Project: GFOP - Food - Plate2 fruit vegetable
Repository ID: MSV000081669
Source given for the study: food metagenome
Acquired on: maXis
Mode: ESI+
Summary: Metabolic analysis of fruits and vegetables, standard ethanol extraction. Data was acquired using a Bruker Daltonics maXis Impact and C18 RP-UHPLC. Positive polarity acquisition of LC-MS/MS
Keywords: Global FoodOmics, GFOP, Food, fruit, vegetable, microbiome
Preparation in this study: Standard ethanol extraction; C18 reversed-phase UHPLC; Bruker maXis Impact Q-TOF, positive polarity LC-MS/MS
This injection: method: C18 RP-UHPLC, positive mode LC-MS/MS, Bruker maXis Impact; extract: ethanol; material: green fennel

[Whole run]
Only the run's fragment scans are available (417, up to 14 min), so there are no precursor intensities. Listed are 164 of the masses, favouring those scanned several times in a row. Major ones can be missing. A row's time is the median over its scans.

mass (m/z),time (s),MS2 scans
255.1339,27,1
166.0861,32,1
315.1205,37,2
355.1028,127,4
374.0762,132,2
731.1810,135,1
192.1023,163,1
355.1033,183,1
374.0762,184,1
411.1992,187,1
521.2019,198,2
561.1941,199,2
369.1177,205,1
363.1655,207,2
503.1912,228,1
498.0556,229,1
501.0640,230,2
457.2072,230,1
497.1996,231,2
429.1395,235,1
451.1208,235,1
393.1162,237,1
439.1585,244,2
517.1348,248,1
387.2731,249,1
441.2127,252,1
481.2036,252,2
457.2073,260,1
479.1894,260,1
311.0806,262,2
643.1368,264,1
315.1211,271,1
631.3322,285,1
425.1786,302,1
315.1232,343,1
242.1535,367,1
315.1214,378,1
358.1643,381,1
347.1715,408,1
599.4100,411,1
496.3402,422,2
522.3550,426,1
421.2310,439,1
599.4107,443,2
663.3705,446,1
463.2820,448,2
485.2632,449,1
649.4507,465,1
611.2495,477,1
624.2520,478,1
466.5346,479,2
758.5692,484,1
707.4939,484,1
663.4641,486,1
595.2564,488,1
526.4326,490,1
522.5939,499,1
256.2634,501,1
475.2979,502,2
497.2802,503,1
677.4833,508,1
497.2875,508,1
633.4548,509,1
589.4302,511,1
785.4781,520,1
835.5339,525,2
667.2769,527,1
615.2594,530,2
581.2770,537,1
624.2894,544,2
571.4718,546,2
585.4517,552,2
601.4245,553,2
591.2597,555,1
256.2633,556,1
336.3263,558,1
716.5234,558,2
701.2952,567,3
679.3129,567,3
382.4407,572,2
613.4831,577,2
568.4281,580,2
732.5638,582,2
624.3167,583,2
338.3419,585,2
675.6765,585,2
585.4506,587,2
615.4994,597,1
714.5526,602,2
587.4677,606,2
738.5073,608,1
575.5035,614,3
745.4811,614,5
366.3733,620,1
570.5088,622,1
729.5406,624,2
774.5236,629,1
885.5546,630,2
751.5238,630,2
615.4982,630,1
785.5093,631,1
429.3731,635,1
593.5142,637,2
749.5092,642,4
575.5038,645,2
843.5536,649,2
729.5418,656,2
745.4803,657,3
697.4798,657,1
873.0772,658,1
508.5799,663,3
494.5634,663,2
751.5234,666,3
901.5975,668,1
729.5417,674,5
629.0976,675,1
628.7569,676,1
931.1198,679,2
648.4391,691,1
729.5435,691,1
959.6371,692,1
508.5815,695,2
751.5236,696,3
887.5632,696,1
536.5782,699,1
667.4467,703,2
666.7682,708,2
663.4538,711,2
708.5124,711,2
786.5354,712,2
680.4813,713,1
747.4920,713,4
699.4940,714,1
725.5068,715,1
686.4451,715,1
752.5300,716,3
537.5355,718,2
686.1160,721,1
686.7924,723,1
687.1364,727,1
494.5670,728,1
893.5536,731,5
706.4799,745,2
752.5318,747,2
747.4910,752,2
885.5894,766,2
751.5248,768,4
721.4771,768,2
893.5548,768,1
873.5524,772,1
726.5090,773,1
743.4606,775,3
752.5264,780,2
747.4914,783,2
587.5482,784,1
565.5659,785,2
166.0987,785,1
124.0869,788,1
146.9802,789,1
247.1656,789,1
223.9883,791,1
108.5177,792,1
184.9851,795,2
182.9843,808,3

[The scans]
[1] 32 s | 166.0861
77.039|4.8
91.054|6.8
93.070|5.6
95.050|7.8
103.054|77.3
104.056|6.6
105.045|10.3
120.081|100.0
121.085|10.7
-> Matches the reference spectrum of Phenylalanine. Formula C9H11NO2, ion [M+H]+, structure c1ccc(CC(N)C(=O)O)cc1.
Peak assignments: 91.054 = C7H7+ benzyl/tropylium; 93.070 = C7H9+ (*Cc1ccccc1); 103.054 = C8H7+; 120.081 = C8H10N+ phenylalanine immonium

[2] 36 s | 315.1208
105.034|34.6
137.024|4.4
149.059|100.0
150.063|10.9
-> [M+H]+ of C18H18O5; probably Diethylene glycol dibenzoate, O=C(OCCOCCOC(=O)c1ccccc1)c1ccccc1 or a near isomer.
Ranked candidates for C18H18O5 [M+H]+: 0.42 Diethylene glycol dibenzoate, O=C(OCCOCCOC(=O)c1ccccc1)c1ccccc1; 0.58 not listed
Peak assignments: 105.034 = C7H5O+; 137.024 = C7H5O3+; 149.059 = C9H9O2+

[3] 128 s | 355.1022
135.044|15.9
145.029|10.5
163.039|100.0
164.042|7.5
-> [M+H]+ of Chlorogenic Acid (C16H18O9); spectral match. O=C(C=Cc1ccc(O)c(O)c1)OC1CC(O)(C(=O)O)CC(O)C1O Alternative with the same formula: Cryptochlorogenic acid (O=C(C=Cc1ccc(O)c(O)c1)OC1C(O)CC(O)(C(=O)O)CC1O).
Peak assignments: 135.044 = C8H7O2+; 145.029 = C9H5O2+; 163.039 = C9H7O3+

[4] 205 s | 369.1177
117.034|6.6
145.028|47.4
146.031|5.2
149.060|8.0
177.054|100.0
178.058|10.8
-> Tentatively 3-O-Feruloylquinic acid, COc1cc(C=CC(=O)OC2CC(O)(C(=O)O)CC(O)C2O)ccc1O (C17H20O9, [M+H]+). Likely class: Organooxygen compounds.
Ranked candidates for C17H20O9 [M+H]+: 0.68 3-O-Feruloylquinic acid, COc1cc(C=CC(=O)OC2CC(O)(C(=O)O)CC(O)C2O)ccc1O; 0.08 COc1ccc(C=CC(=O)OC2CC(O)(C(=O)O)CC(O)C2O)cc1O; 0.04 4-Feruloylquinic acid, COc1cc(C=CC(=O)OC2C(O)CC(O)(C(=O)O)CC2O)ccc1O; 0.20 not listed
Peak assignments: 117.034 = C8H5O+; 145.028 = C9H5O2+; 149.060 = C9H9O2+; 177.054 = C10H9O3+

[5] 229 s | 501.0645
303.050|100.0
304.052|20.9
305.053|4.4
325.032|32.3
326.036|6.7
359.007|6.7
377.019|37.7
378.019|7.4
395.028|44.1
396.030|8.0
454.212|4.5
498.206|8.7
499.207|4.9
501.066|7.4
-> [M+Na]+ of C21H18O13; a weak lead is Quercetin-3-O-glucuronide, O=C(O)C1OC(Oc2c(-c3ccc(O)c(O)c3)oc3cc(O)cc(O)c3c2=O)C(O)C(O)C1O or something close to it. Likely class: Flavonoids.
Ranked candidates for C21H18O13 [M+Na]+: 0.29 Quercetin-3-O-glucuronide, O=C(O)C1OC(Oc2c(-c3ccc(O)c(O)c3)oc3cc(O)cc(O)c3c2=O)C(O)C(O)C1O; 0.07 Hypolaetin 8-glucuronide, O=C(O)C1OC(Oc2c(O)cc(O)c3c(=O)cc(-c4ccc(O)c(O)c4)oc23)C(O)C(O)C1O; 0.05 O=C(O)C1OC(Oc2cc3oc(-c4ccc(O)c(O)c4)cc(=O)c3c(O)c2O)C(O)C(O)C1O; 0.59 not listed
Peak assignments: 303.050 = C15H11O7+; 325.032 = C15H10NaO7+; 501.066 = C21H18NaO13+ (precursor)

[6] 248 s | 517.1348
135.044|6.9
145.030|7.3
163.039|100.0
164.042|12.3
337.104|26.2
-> Neutral formula C25H24O12 ([M+H]+); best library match Cynarin, SMILES O=C(C=Cc1ccc(O)c(O)c1)OC1CC(OC(=O)C=Cc2ccc(O)c(O)c2)(C(=O)O)CC(O)C1O. The isomer 3,4-di-O-caffeoylquinic acid (O=C(C=Cc1ccc(O)c(O)c1)OC1CC(O)(C(=O)O)CC(O)C1OC(=O)C=Cc1ccc(O)c(O)c1) fits about as well. Belongs to Organic oxygen compounds > Organooxygen compounds.
Peak assignments: 135.044 = C8H7O2+; 163.039 = C9H7O3+

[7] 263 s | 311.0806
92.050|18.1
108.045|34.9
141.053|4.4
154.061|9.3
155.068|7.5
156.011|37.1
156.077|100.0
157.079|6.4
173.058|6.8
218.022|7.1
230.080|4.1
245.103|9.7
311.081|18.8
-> Likely Sulfadimethoxine, COc1cc(NS(=O)(=O)c2ccc(N)cc2)nc(OC)n1 (C12H14N4O4S, [M+H]+). Likely class: Benzene and substituted derivatives.
Ranked candidates for C12H14N4O4S [M+H]+: 0.79 Sulfadimethoxine, COc1cc(NS(=O)(=O)c2ccc(N)cc2)nc(OC)n1; 0.09 sulphamoprine, COc1cc(OC)nc(NS(=O)(=O)c2ccc(N)cc2)n1; 0.05 Sulfadoxine, COc1ncnc(NS(=O)(=O)c2ccc(N)cc2)c1OC; 0.07 not listed
Peak assignments: 92.050 = C6H6N+ (*c1ccc(N)cc1); 108.045 = C6H6NO+; 154.061 = C6H8N3O2+ (*Nc1cc(OC)nc(OC)n1); 156.011 = C6H6NO2S+ (*S(=O)(=O)c1ccc(N)cc1); 156.077 = C6H10N3O2+ (*Nc1cc(OC)nc(OC)n1); 218.022 = C6H8N3O4S+ (*S(=O)(=O)Nc1cc(OC)nc(OC)n1); 245.103 = C12H13N4O2+; 311.081 = C12H15N4O4S+ (precursor)

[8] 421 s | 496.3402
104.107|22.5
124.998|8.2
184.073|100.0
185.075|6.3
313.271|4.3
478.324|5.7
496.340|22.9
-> lysophosphatidylcholine; LPC 16:0; C24H50NO7P; [M+H]+.
Peak assignments: 104.107 = C5H14NO+; 184.073 = C5H15NO4P+; 496.340 = C24H51NO7P+ (precursor)

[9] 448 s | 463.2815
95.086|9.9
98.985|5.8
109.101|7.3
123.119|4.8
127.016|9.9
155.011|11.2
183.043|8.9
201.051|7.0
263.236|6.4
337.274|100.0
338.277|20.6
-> [M+H]+ of C23H43O7P; a weak lead is CCCCCC=CCC=CCCCCCCCC(=O)OCC(O)COP(=O)(O)OCC or something close to it.
Ranked candidates for C23H43O7P [M+H]+: 0.41 CCCCCC=CCC=CCCCCCCCC(=O)OCC(O)COP(=O)(O)OCC; 0.05 CCCCCC=CCC=CCCCCCCCC(=O)OC(CO)COP(=O)(O)OCC (in silico); 0.54 not listed
Peak assignments: 95.086 = C7H11+; 98.985 = H4O4P+; 109.101 = C8H13+; 127.016 = C2H8O4P+; 155.011 = C3H8O5P+; 183.043 = C5H12O5P+; 263.236 = C18H31O+; 337.274 = C21H37O3+

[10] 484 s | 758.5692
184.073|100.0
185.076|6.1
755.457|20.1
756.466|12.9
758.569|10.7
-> Lipid: PC 34:2 (C42H80NO8P, [M+H]+).
Peak assignments: 184.073 = C5H15NO4P+; 758.569 = C42H81NO8P+ (precursor)

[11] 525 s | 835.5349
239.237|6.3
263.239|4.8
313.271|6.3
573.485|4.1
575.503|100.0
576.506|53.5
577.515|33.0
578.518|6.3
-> A weak lead: PI 34:2, C43H79O13P, [M+H]+.
Peak assignments: 239.237 = C16H31O+; 573.485 = C37H65O4+; 575.503 = C37H67O4+

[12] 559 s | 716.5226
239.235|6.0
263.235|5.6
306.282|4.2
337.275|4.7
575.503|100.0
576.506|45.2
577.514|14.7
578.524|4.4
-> [M+H]+ of PE 34:2, C39H74NO8P (rule-based lipid annotation).
Peak assignments: 337.275 = C21H37O3+; 575.503 = C37H67O4+

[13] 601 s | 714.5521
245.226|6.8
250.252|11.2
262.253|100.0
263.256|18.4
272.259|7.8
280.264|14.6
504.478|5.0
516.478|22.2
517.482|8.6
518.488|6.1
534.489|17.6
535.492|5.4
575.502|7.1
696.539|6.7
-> A weak lead: HexCer 34:2;O3, C40H75NO9, [M+H]+.
Peak assignments: 245.226 = C18H29+; 250.252 = C17H32N+; 262.253 = C18H32N+; 272.259 = C16H34NO2+; 280.264 = C18H34NO+; 504.478 = C33H62NO2+; 516.478 = C34H62NO2+; 534.489 = C34H64NO3+; 575.502 = C37H67O4+; 696.539 = C40H74NO8+

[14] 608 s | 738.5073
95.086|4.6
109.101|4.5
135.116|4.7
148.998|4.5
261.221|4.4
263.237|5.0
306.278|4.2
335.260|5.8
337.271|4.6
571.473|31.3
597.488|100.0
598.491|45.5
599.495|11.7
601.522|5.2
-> Fragments are those of a phosphatidylethanolamine. Mass fits PE 36:5, C41H72NO8P, as [M+H]+. Sum composition; the individual chains are not resolved.
Peak assignments: 95.086 = C7H11+; 109.101 = C8H13+; 135.116 = C10H15+; 261.221 = C18H29O+; 263.237 = C18H31O+; 306.278 = C20H36NO+; 571.473 = C37H63O4+; 597.488 = C39H65O4+

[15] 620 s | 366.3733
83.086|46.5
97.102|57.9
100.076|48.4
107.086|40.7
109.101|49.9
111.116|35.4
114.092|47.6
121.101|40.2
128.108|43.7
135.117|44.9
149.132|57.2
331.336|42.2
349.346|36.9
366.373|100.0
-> A weak lead: FA 24:1 amide, C24H47NO, [M+H]+.
Peak assignments: 83.086 = C6H11+; 97.102 = C7H13+; 100.076 = C5H10NO+; 107.086 = C8H11+; 109.101 = C8H13+; 111.116 = C8H15+; 114.092 = C6H12NO+; 121.101 = C9H13+; 135.117 = C10H15+; 149.132 = C11H17+; 331.336 = C24H43+; 349.346 = C24H45O+; 366.373 = C24H48NO+ (precursor)

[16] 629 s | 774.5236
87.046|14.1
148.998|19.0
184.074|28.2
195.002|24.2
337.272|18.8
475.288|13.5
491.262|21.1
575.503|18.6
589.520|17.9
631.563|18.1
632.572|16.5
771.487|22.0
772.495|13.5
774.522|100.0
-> PS 35:2, C41H76NO10P, [M+H]+; phosphatidylserine by its class-specific fragments. Only the total of carbons and double bonds is known.
Peak assignments: 491.262 = C23H42NO8P+•; 575.503 = C37H67O4+; 589.520 = C38H69O4+; 774.522 = C41H77NO10P+ (precursor)

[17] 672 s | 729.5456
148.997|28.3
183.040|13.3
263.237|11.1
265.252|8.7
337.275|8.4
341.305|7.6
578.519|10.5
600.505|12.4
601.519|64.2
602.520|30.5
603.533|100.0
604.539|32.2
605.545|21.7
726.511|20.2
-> [M+H]+ of C41H77O8P; a weak lead is CCCCCC=CCC=CCCCCCCCC(=O)OC(COC(=O)CCCCCCCCCCCCCCCCC)COP(=O)(O)OCC or something close to it.
Peak assignments: 263.237 = C18H31O+; 265.252 = C18H33O+; 337.275 = C21H37O3+; 341.305 = C21H41O3+; 601.519 = C39H69O4+; 603.533 = C39H71O4+; 604.539 = C39H72O4+•

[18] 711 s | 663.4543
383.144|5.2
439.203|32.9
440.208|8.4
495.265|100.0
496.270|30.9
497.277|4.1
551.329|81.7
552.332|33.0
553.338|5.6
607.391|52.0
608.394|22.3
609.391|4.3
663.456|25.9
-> Neutral formula C42H63O4P ([M+H]+); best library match Tris(2,4-di-tert-butylphenyl)phosphate, SMILES CC(C)(C)c1ccc(OP(=O)(Oc2ccc(C(C)(C)C)cc2C(C)(C)C)Oc2ccc(C(C)(C)C)cc2C(C)(C)C)c(C(C)(C)C)c1. Class: Organic acids and derivatives / Organic phosphoric acids and derivatives.
Peak assignments: 439.203 = C26H32O4P+; 495.265 = C30H40O4P+; 551.329 = C34H48O4P+; 607.391 = C38H56O4P+; 663.456 = C42H64O4P+ (precursor)

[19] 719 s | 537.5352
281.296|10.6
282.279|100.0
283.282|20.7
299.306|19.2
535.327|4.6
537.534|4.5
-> [M+H]+ of C34H68N2O2; a weak lead is N-[2-(hexadecanoylamino)ethyl]hexadecanamide, CCCCCCCCCCCCCCCC(=O)NCCNC(=O)CCCCCCCCCCCCCCC or something close to it. Likely class: Fatty Acyls.
Peak assignments: 281.296 = C18H37N2+; 282.279 = C18H36NO+; 299.306 = C18H39N2O+; 537.534 = C34H69N2O2+ (precursor)

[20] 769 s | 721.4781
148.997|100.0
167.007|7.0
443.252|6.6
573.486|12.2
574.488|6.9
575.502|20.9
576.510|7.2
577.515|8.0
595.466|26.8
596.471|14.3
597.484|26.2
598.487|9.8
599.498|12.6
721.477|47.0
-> [M+Na]+ of C39H71O8P: CCC=CCC=CCC=CCCCCCCCC(=O)OC(COC(=O)CCCCCCCCCCCCCCC)COP(=O)(O)OCC, or an isomer much like it. Likely class: Glycerophospholipids.
Ranked candidates for C39H71O8P [M+Na]+: 0.22 CCC=CCC=CCC=CCCCCCCCC(=O)OC(COC(=O)CCCCCCCCCCCCCCC)COP(=O)(O)OCC; 0.04 CCCC=CCC=CCCCCCCCC(=O)OC(COC(=O)CCCCCCCC=CCCCCCCCC)COP(=O)(O)OCC; 0.03 CCC=CCC=CCC=CCCCCCCCCCC(=O)OC(COC(=O)CCCCCCCCCCCCC)COP(=O)(O)OCC; 0.71 not listed
Peak assignments: 148.997 = C2H7NaO4P+; 167.007 = C2H9NaO5P+; 443.252 = C21H41NaO6P+; 597.484 = C37H66NaO4+; 599.498 = C37H68NaO4+; 721.477 = C39H71NaO8P+ (precursor)

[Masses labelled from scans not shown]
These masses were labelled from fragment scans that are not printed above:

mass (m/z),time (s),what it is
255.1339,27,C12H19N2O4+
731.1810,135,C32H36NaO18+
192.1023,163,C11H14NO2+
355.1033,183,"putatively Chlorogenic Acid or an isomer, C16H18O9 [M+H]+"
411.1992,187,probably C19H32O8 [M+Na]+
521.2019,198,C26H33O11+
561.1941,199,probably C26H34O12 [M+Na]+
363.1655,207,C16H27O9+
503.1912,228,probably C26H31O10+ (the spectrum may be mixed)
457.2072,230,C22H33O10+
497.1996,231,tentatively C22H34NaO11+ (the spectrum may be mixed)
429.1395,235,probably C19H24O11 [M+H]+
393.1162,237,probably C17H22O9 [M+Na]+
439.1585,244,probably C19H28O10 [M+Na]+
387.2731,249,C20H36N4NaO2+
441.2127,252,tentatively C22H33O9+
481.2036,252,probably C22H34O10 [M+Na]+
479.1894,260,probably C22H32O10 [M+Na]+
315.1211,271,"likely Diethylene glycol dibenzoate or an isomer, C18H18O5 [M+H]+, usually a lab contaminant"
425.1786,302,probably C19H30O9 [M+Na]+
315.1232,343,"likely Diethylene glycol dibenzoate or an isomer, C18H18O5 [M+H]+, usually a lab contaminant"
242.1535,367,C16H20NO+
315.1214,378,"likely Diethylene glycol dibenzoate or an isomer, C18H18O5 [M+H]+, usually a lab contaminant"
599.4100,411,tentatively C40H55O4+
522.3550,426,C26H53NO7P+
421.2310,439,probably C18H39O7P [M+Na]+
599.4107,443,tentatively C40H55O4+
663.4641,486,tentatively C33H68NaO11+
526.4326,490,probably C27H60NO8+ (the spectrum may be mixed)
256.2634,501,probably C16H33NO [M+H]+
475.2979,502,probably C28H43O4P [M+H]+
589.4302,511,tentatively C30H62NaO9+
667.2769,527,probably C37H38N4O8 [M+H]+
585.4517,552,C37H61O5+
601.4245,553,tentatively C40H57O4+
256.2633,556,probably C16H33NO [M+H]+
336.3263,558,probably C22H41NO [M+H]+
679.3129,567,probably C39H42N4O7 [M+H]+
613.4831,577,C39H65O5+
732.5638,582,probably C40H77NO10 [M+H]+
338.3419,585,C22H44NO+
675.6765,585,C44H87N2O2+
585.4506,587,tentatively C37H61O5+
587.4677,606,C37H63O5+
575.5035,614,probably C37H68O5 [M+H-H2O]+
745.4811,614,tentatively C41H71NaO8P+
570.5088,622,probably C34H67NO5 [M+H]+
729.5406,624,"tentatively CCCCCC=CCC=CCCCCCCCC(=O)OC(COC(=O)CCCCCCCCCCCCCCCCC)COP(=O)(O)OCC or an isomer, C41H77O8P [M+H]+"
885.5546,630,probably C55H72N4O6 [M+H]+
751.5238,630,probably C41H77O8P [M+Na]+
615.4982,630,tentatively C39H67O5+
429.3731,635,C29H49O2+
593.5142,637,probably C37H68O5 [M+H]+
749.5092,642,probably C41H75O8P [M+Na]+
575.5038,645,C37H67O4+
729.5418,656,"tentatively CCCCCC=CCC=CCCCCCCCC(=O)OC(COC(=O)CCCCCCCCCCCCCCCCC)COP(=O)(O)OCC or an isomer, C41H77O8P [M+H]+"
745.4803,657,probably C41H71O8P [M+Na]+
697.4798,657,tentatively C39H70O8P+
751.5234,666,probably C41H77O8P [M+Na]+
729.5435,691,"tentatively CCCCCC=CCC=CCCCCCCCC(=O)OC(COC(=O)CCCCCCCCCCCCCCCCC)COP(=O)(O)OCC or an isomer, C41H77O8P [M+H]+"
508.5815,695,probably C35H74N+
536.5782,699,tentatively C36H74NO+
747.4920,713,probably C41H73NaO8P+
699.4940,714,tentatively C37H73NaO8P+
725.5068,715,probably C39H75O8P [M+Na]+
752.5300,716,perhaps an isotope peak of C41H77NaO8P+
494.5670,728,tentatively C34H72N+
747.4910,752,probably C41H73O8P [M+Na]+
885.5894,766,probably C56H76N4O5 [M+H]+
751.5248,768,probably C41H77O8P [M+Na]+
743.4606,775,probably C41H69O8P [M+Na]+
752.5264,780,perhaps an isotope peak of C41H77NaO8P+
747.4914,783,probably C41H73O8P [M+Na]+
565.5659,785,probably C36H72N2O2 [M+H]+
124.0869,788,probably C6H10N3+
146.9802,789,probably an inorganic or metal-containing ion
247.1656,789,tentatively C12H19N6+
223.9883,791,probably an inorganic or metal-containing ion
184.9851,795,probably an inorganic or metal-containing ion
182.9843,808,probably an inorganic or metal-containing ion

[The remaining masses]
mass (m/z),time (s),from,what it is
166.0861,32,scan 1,"putatively Phenylalanine, C9H11NO2 [M+H]+"
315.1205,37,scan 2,"likely Diethylene glycol dibenzoate or an isomer, C18H18O5 [M+H]+, usually a lab contaminant"
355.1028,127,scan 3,"putatively Chlorogenic Acid or an isomer, C16H18O9 [M+H]+"
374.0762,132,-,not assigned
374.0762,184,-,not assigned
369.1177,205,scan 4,"tentatively 3-O-Feruloylquinic acid, C17H20O9 [M+H]+"
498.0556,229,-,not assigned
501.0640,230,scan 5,"tentatively Quercetin-3-O-glucuronide or an isomer, C21H18O13 [M+Na]+"
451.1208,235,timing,probably [M+Na]+ of the molecule that gives 429.1395 (C19H24O11)
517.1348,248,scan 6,"putatively Cynarin or an isomer, C25H24O12 [M+H]+"
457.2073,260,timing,probably [M+H]+ of the molecule that gives 479.1894 (C22H32O10)
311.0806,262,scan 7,"likely Sulfadimethoxine, C12H14N4O4S [M+H]+, often an added standard"
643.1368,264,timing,"probably [2M+Na]+ of the molecule that gives 311.0806 (likely Sulfadimethoxine), often an added standard"
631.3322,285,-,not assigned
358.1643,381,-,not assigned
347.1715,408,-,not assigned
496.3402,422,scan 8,"LPC 16:0, C24H50NO7P [M+H]+"
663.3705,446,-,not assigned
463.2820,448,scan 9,"tentatively CCCCCC=CCC=CCCCCCCCC(=O)OCC(O)COP(=O)(O)OCC or an isomer, C23H43O7P [M+H]+"
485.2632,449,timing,probably [M+Na]+ of the molecule that gives 463.2820 (tentatively CCCCCC=CCC=CCCCCCCCC(=O)OCC(O)COP(=O)(O)OCC or an isomer)
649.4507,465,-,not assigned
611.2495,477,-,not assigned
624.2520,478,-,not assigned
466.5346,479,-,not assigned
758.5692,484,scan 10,"PC 34:2, C42H80NO8P [M+H]+"
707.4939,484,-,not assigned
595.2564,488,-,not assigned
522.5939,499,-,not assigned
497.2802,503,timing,probably [M+Na]+ of the molecule that gives 475.2979 (C28H43O4P)
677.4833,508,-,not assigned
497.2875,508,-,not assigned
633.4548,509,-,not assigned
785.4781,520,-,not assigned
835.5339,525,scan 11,"tentatively PI 34:2, C43H79O13P [M+H]+"
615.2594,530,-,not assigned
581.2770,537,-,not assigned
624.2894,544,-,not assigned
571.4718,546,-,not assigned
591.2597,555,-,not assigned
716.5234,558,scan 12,"PE 34:2, C39H74NO8P [M+H]+"
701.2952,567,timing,probably [M+Na]+ of the molecule that gives 679.3129 (C39H42N4O7)
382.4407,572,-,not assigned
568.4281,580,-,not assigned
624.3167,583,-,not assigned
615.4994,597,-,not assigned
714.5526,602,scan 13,"tentatively HexCer 34:2;O3, C40H75NO9 [M+H]+"
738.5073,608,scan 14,"PE 36:5, C41H72NO8P [M+H]+"
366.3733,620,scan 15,"tentatively FA 24:1 amide, C24H47NO [M+H]+, usually a lab contaminant"
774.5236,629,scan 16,"PS 35:2, C41H76NO10P [M+H]+"
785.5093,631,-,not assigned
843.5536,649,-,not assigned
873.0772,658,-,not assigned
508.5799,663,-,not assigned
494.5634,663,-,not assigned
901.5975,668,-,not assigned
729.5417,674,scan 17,"tentatively CCCCCC=CCC=CCCCCCCCC(=O)OC(COC(=O)CCCCCCCCCCCCCCCCC)COP(=O)(O)OCC or an isomer, C41H77O8P [M+H]+"
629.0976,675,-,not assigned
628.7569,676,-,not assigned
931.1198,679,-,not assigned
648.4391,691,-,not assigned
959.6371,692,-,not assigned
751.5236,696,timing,probably [M+Na]+ of the molecule that gives 729.5435 (C41H77O8P)
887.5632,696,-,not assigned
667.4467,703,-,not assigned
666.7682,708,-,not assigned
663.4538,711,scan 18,"putatively Tris(2,4-di-tert-butylphenyl)phosphate, C42H63O4P [M+H]+, usually a lab contaminant"
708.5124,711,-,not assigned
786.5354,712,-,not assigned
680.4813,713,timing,"probably [M+NH4]+ of the molecule that gives 663.4538 (putatively Tris(2,4-di-tert-butylphenyl)phosphate), usually a lab contaminant"
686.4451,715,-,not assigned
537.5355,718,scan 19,"tentatively N-[2-(hexadecanoylamino)ethyl]hexadecanamide or an isomer, C34H68N2O2 [M+H]+, usually a lab contaminant"
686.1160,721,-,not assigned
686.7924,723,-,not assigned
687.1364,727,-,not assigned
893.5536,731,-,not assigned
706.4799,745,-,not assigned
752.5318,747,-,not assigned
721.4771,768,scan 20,"CCC=CCC=CCC=CCCCCCCCC(=O)OC(COC(=O)CCCCCCCCCCCCCCC)COP(=O)(O)OCC or an isomer, C39H71O8P [M+Na]+"
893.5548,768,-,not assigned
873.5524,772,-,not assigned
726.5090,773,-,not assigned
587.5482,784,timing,probably [M+Na]+ of the molecule that gives 565.5659 (C36H72N2O2)
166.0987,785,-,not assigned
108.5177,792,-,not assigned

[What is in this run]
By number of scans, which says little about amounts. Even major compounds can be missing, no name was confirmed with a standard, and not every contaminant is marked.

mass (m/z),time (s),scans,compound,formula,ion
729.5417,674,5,tentatively CCCCCC=CCC=CCCCCCCCC(=O)OC(COC(=O)CCCCCCCCCCCCCCCCC)COP(=O)(O)OCC or an isomer,C41H77O8P,[M+H]+
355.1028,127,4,putatively Chlorogenic Acid or an isomer,C16H18O9,[M+H]+
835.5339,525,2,tentatively PI 34:2,C43H79O13P,[M+H]+
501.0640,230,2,tentatively Quercetin-3-O-glucuronide or an isomer,C21H18O13,[M+Na]+
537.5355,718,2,"tentatively N-[2-(hexadecanoylamino)ethyl]hexadecanamide or an isomer, usually a lab contaminant",C34H68N2O2,[M+H]+
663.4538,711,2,"putatively Tris(2,4-di-tert-butylphenyl)phosphate, usually a lab contaminant",C42H63O4P,[M+H]+
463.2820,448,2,tentatively CCCCCC=CCC=CCCCCCCCC(=O)OCC(O)COP(=O)(O)OCC or an isomer,C23H43O7P,[M+H]+
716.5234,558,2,PE 34:2,C39H74NO8P,[M+H]+
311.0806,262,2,"likely Sulfadimethoxine, often an added standard",C12H14N4O4S,[M+H]+
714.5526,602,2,tentatively HexCer 34:2;O3,C40H75NO9,[M+H]+
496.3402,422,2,LPC 16:0,C24H50NO7P,[M+H]+
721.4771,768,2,CCC=CCC=CCC=CCCCCCCCC(=O)OC(COC(=O)CCCCCCCCCCCCCCC)COP(=O)(O)OCC or an isomer,C39H71O8P,[M+Na]+
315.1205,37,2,"likely Diethylene glycol dibenzoate or an isomer, usually a lab contaminant",C18H18O5,[M+H]+
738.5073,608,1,PE 36:5,C41H72NO8P,[M+H]+
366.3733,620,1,"tentatively FA 24:1 amide, usually a lab contaminant",C24H47NO,[M+H]+
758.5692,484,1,PC 34:2,C42H80NO8P,[M+H]+
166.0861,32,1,putatively Phenylalanine,C9H11NO2,[M+H]+
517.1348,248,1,putatively Cynarin or an isomer,C25H24O12,[M+H]+
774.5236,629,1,PS 35:2,C41H76NO10P,[M+H]+
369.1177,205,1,tentatively 3-O-Feruloylquinic acid,C17H20O9,[M+H]+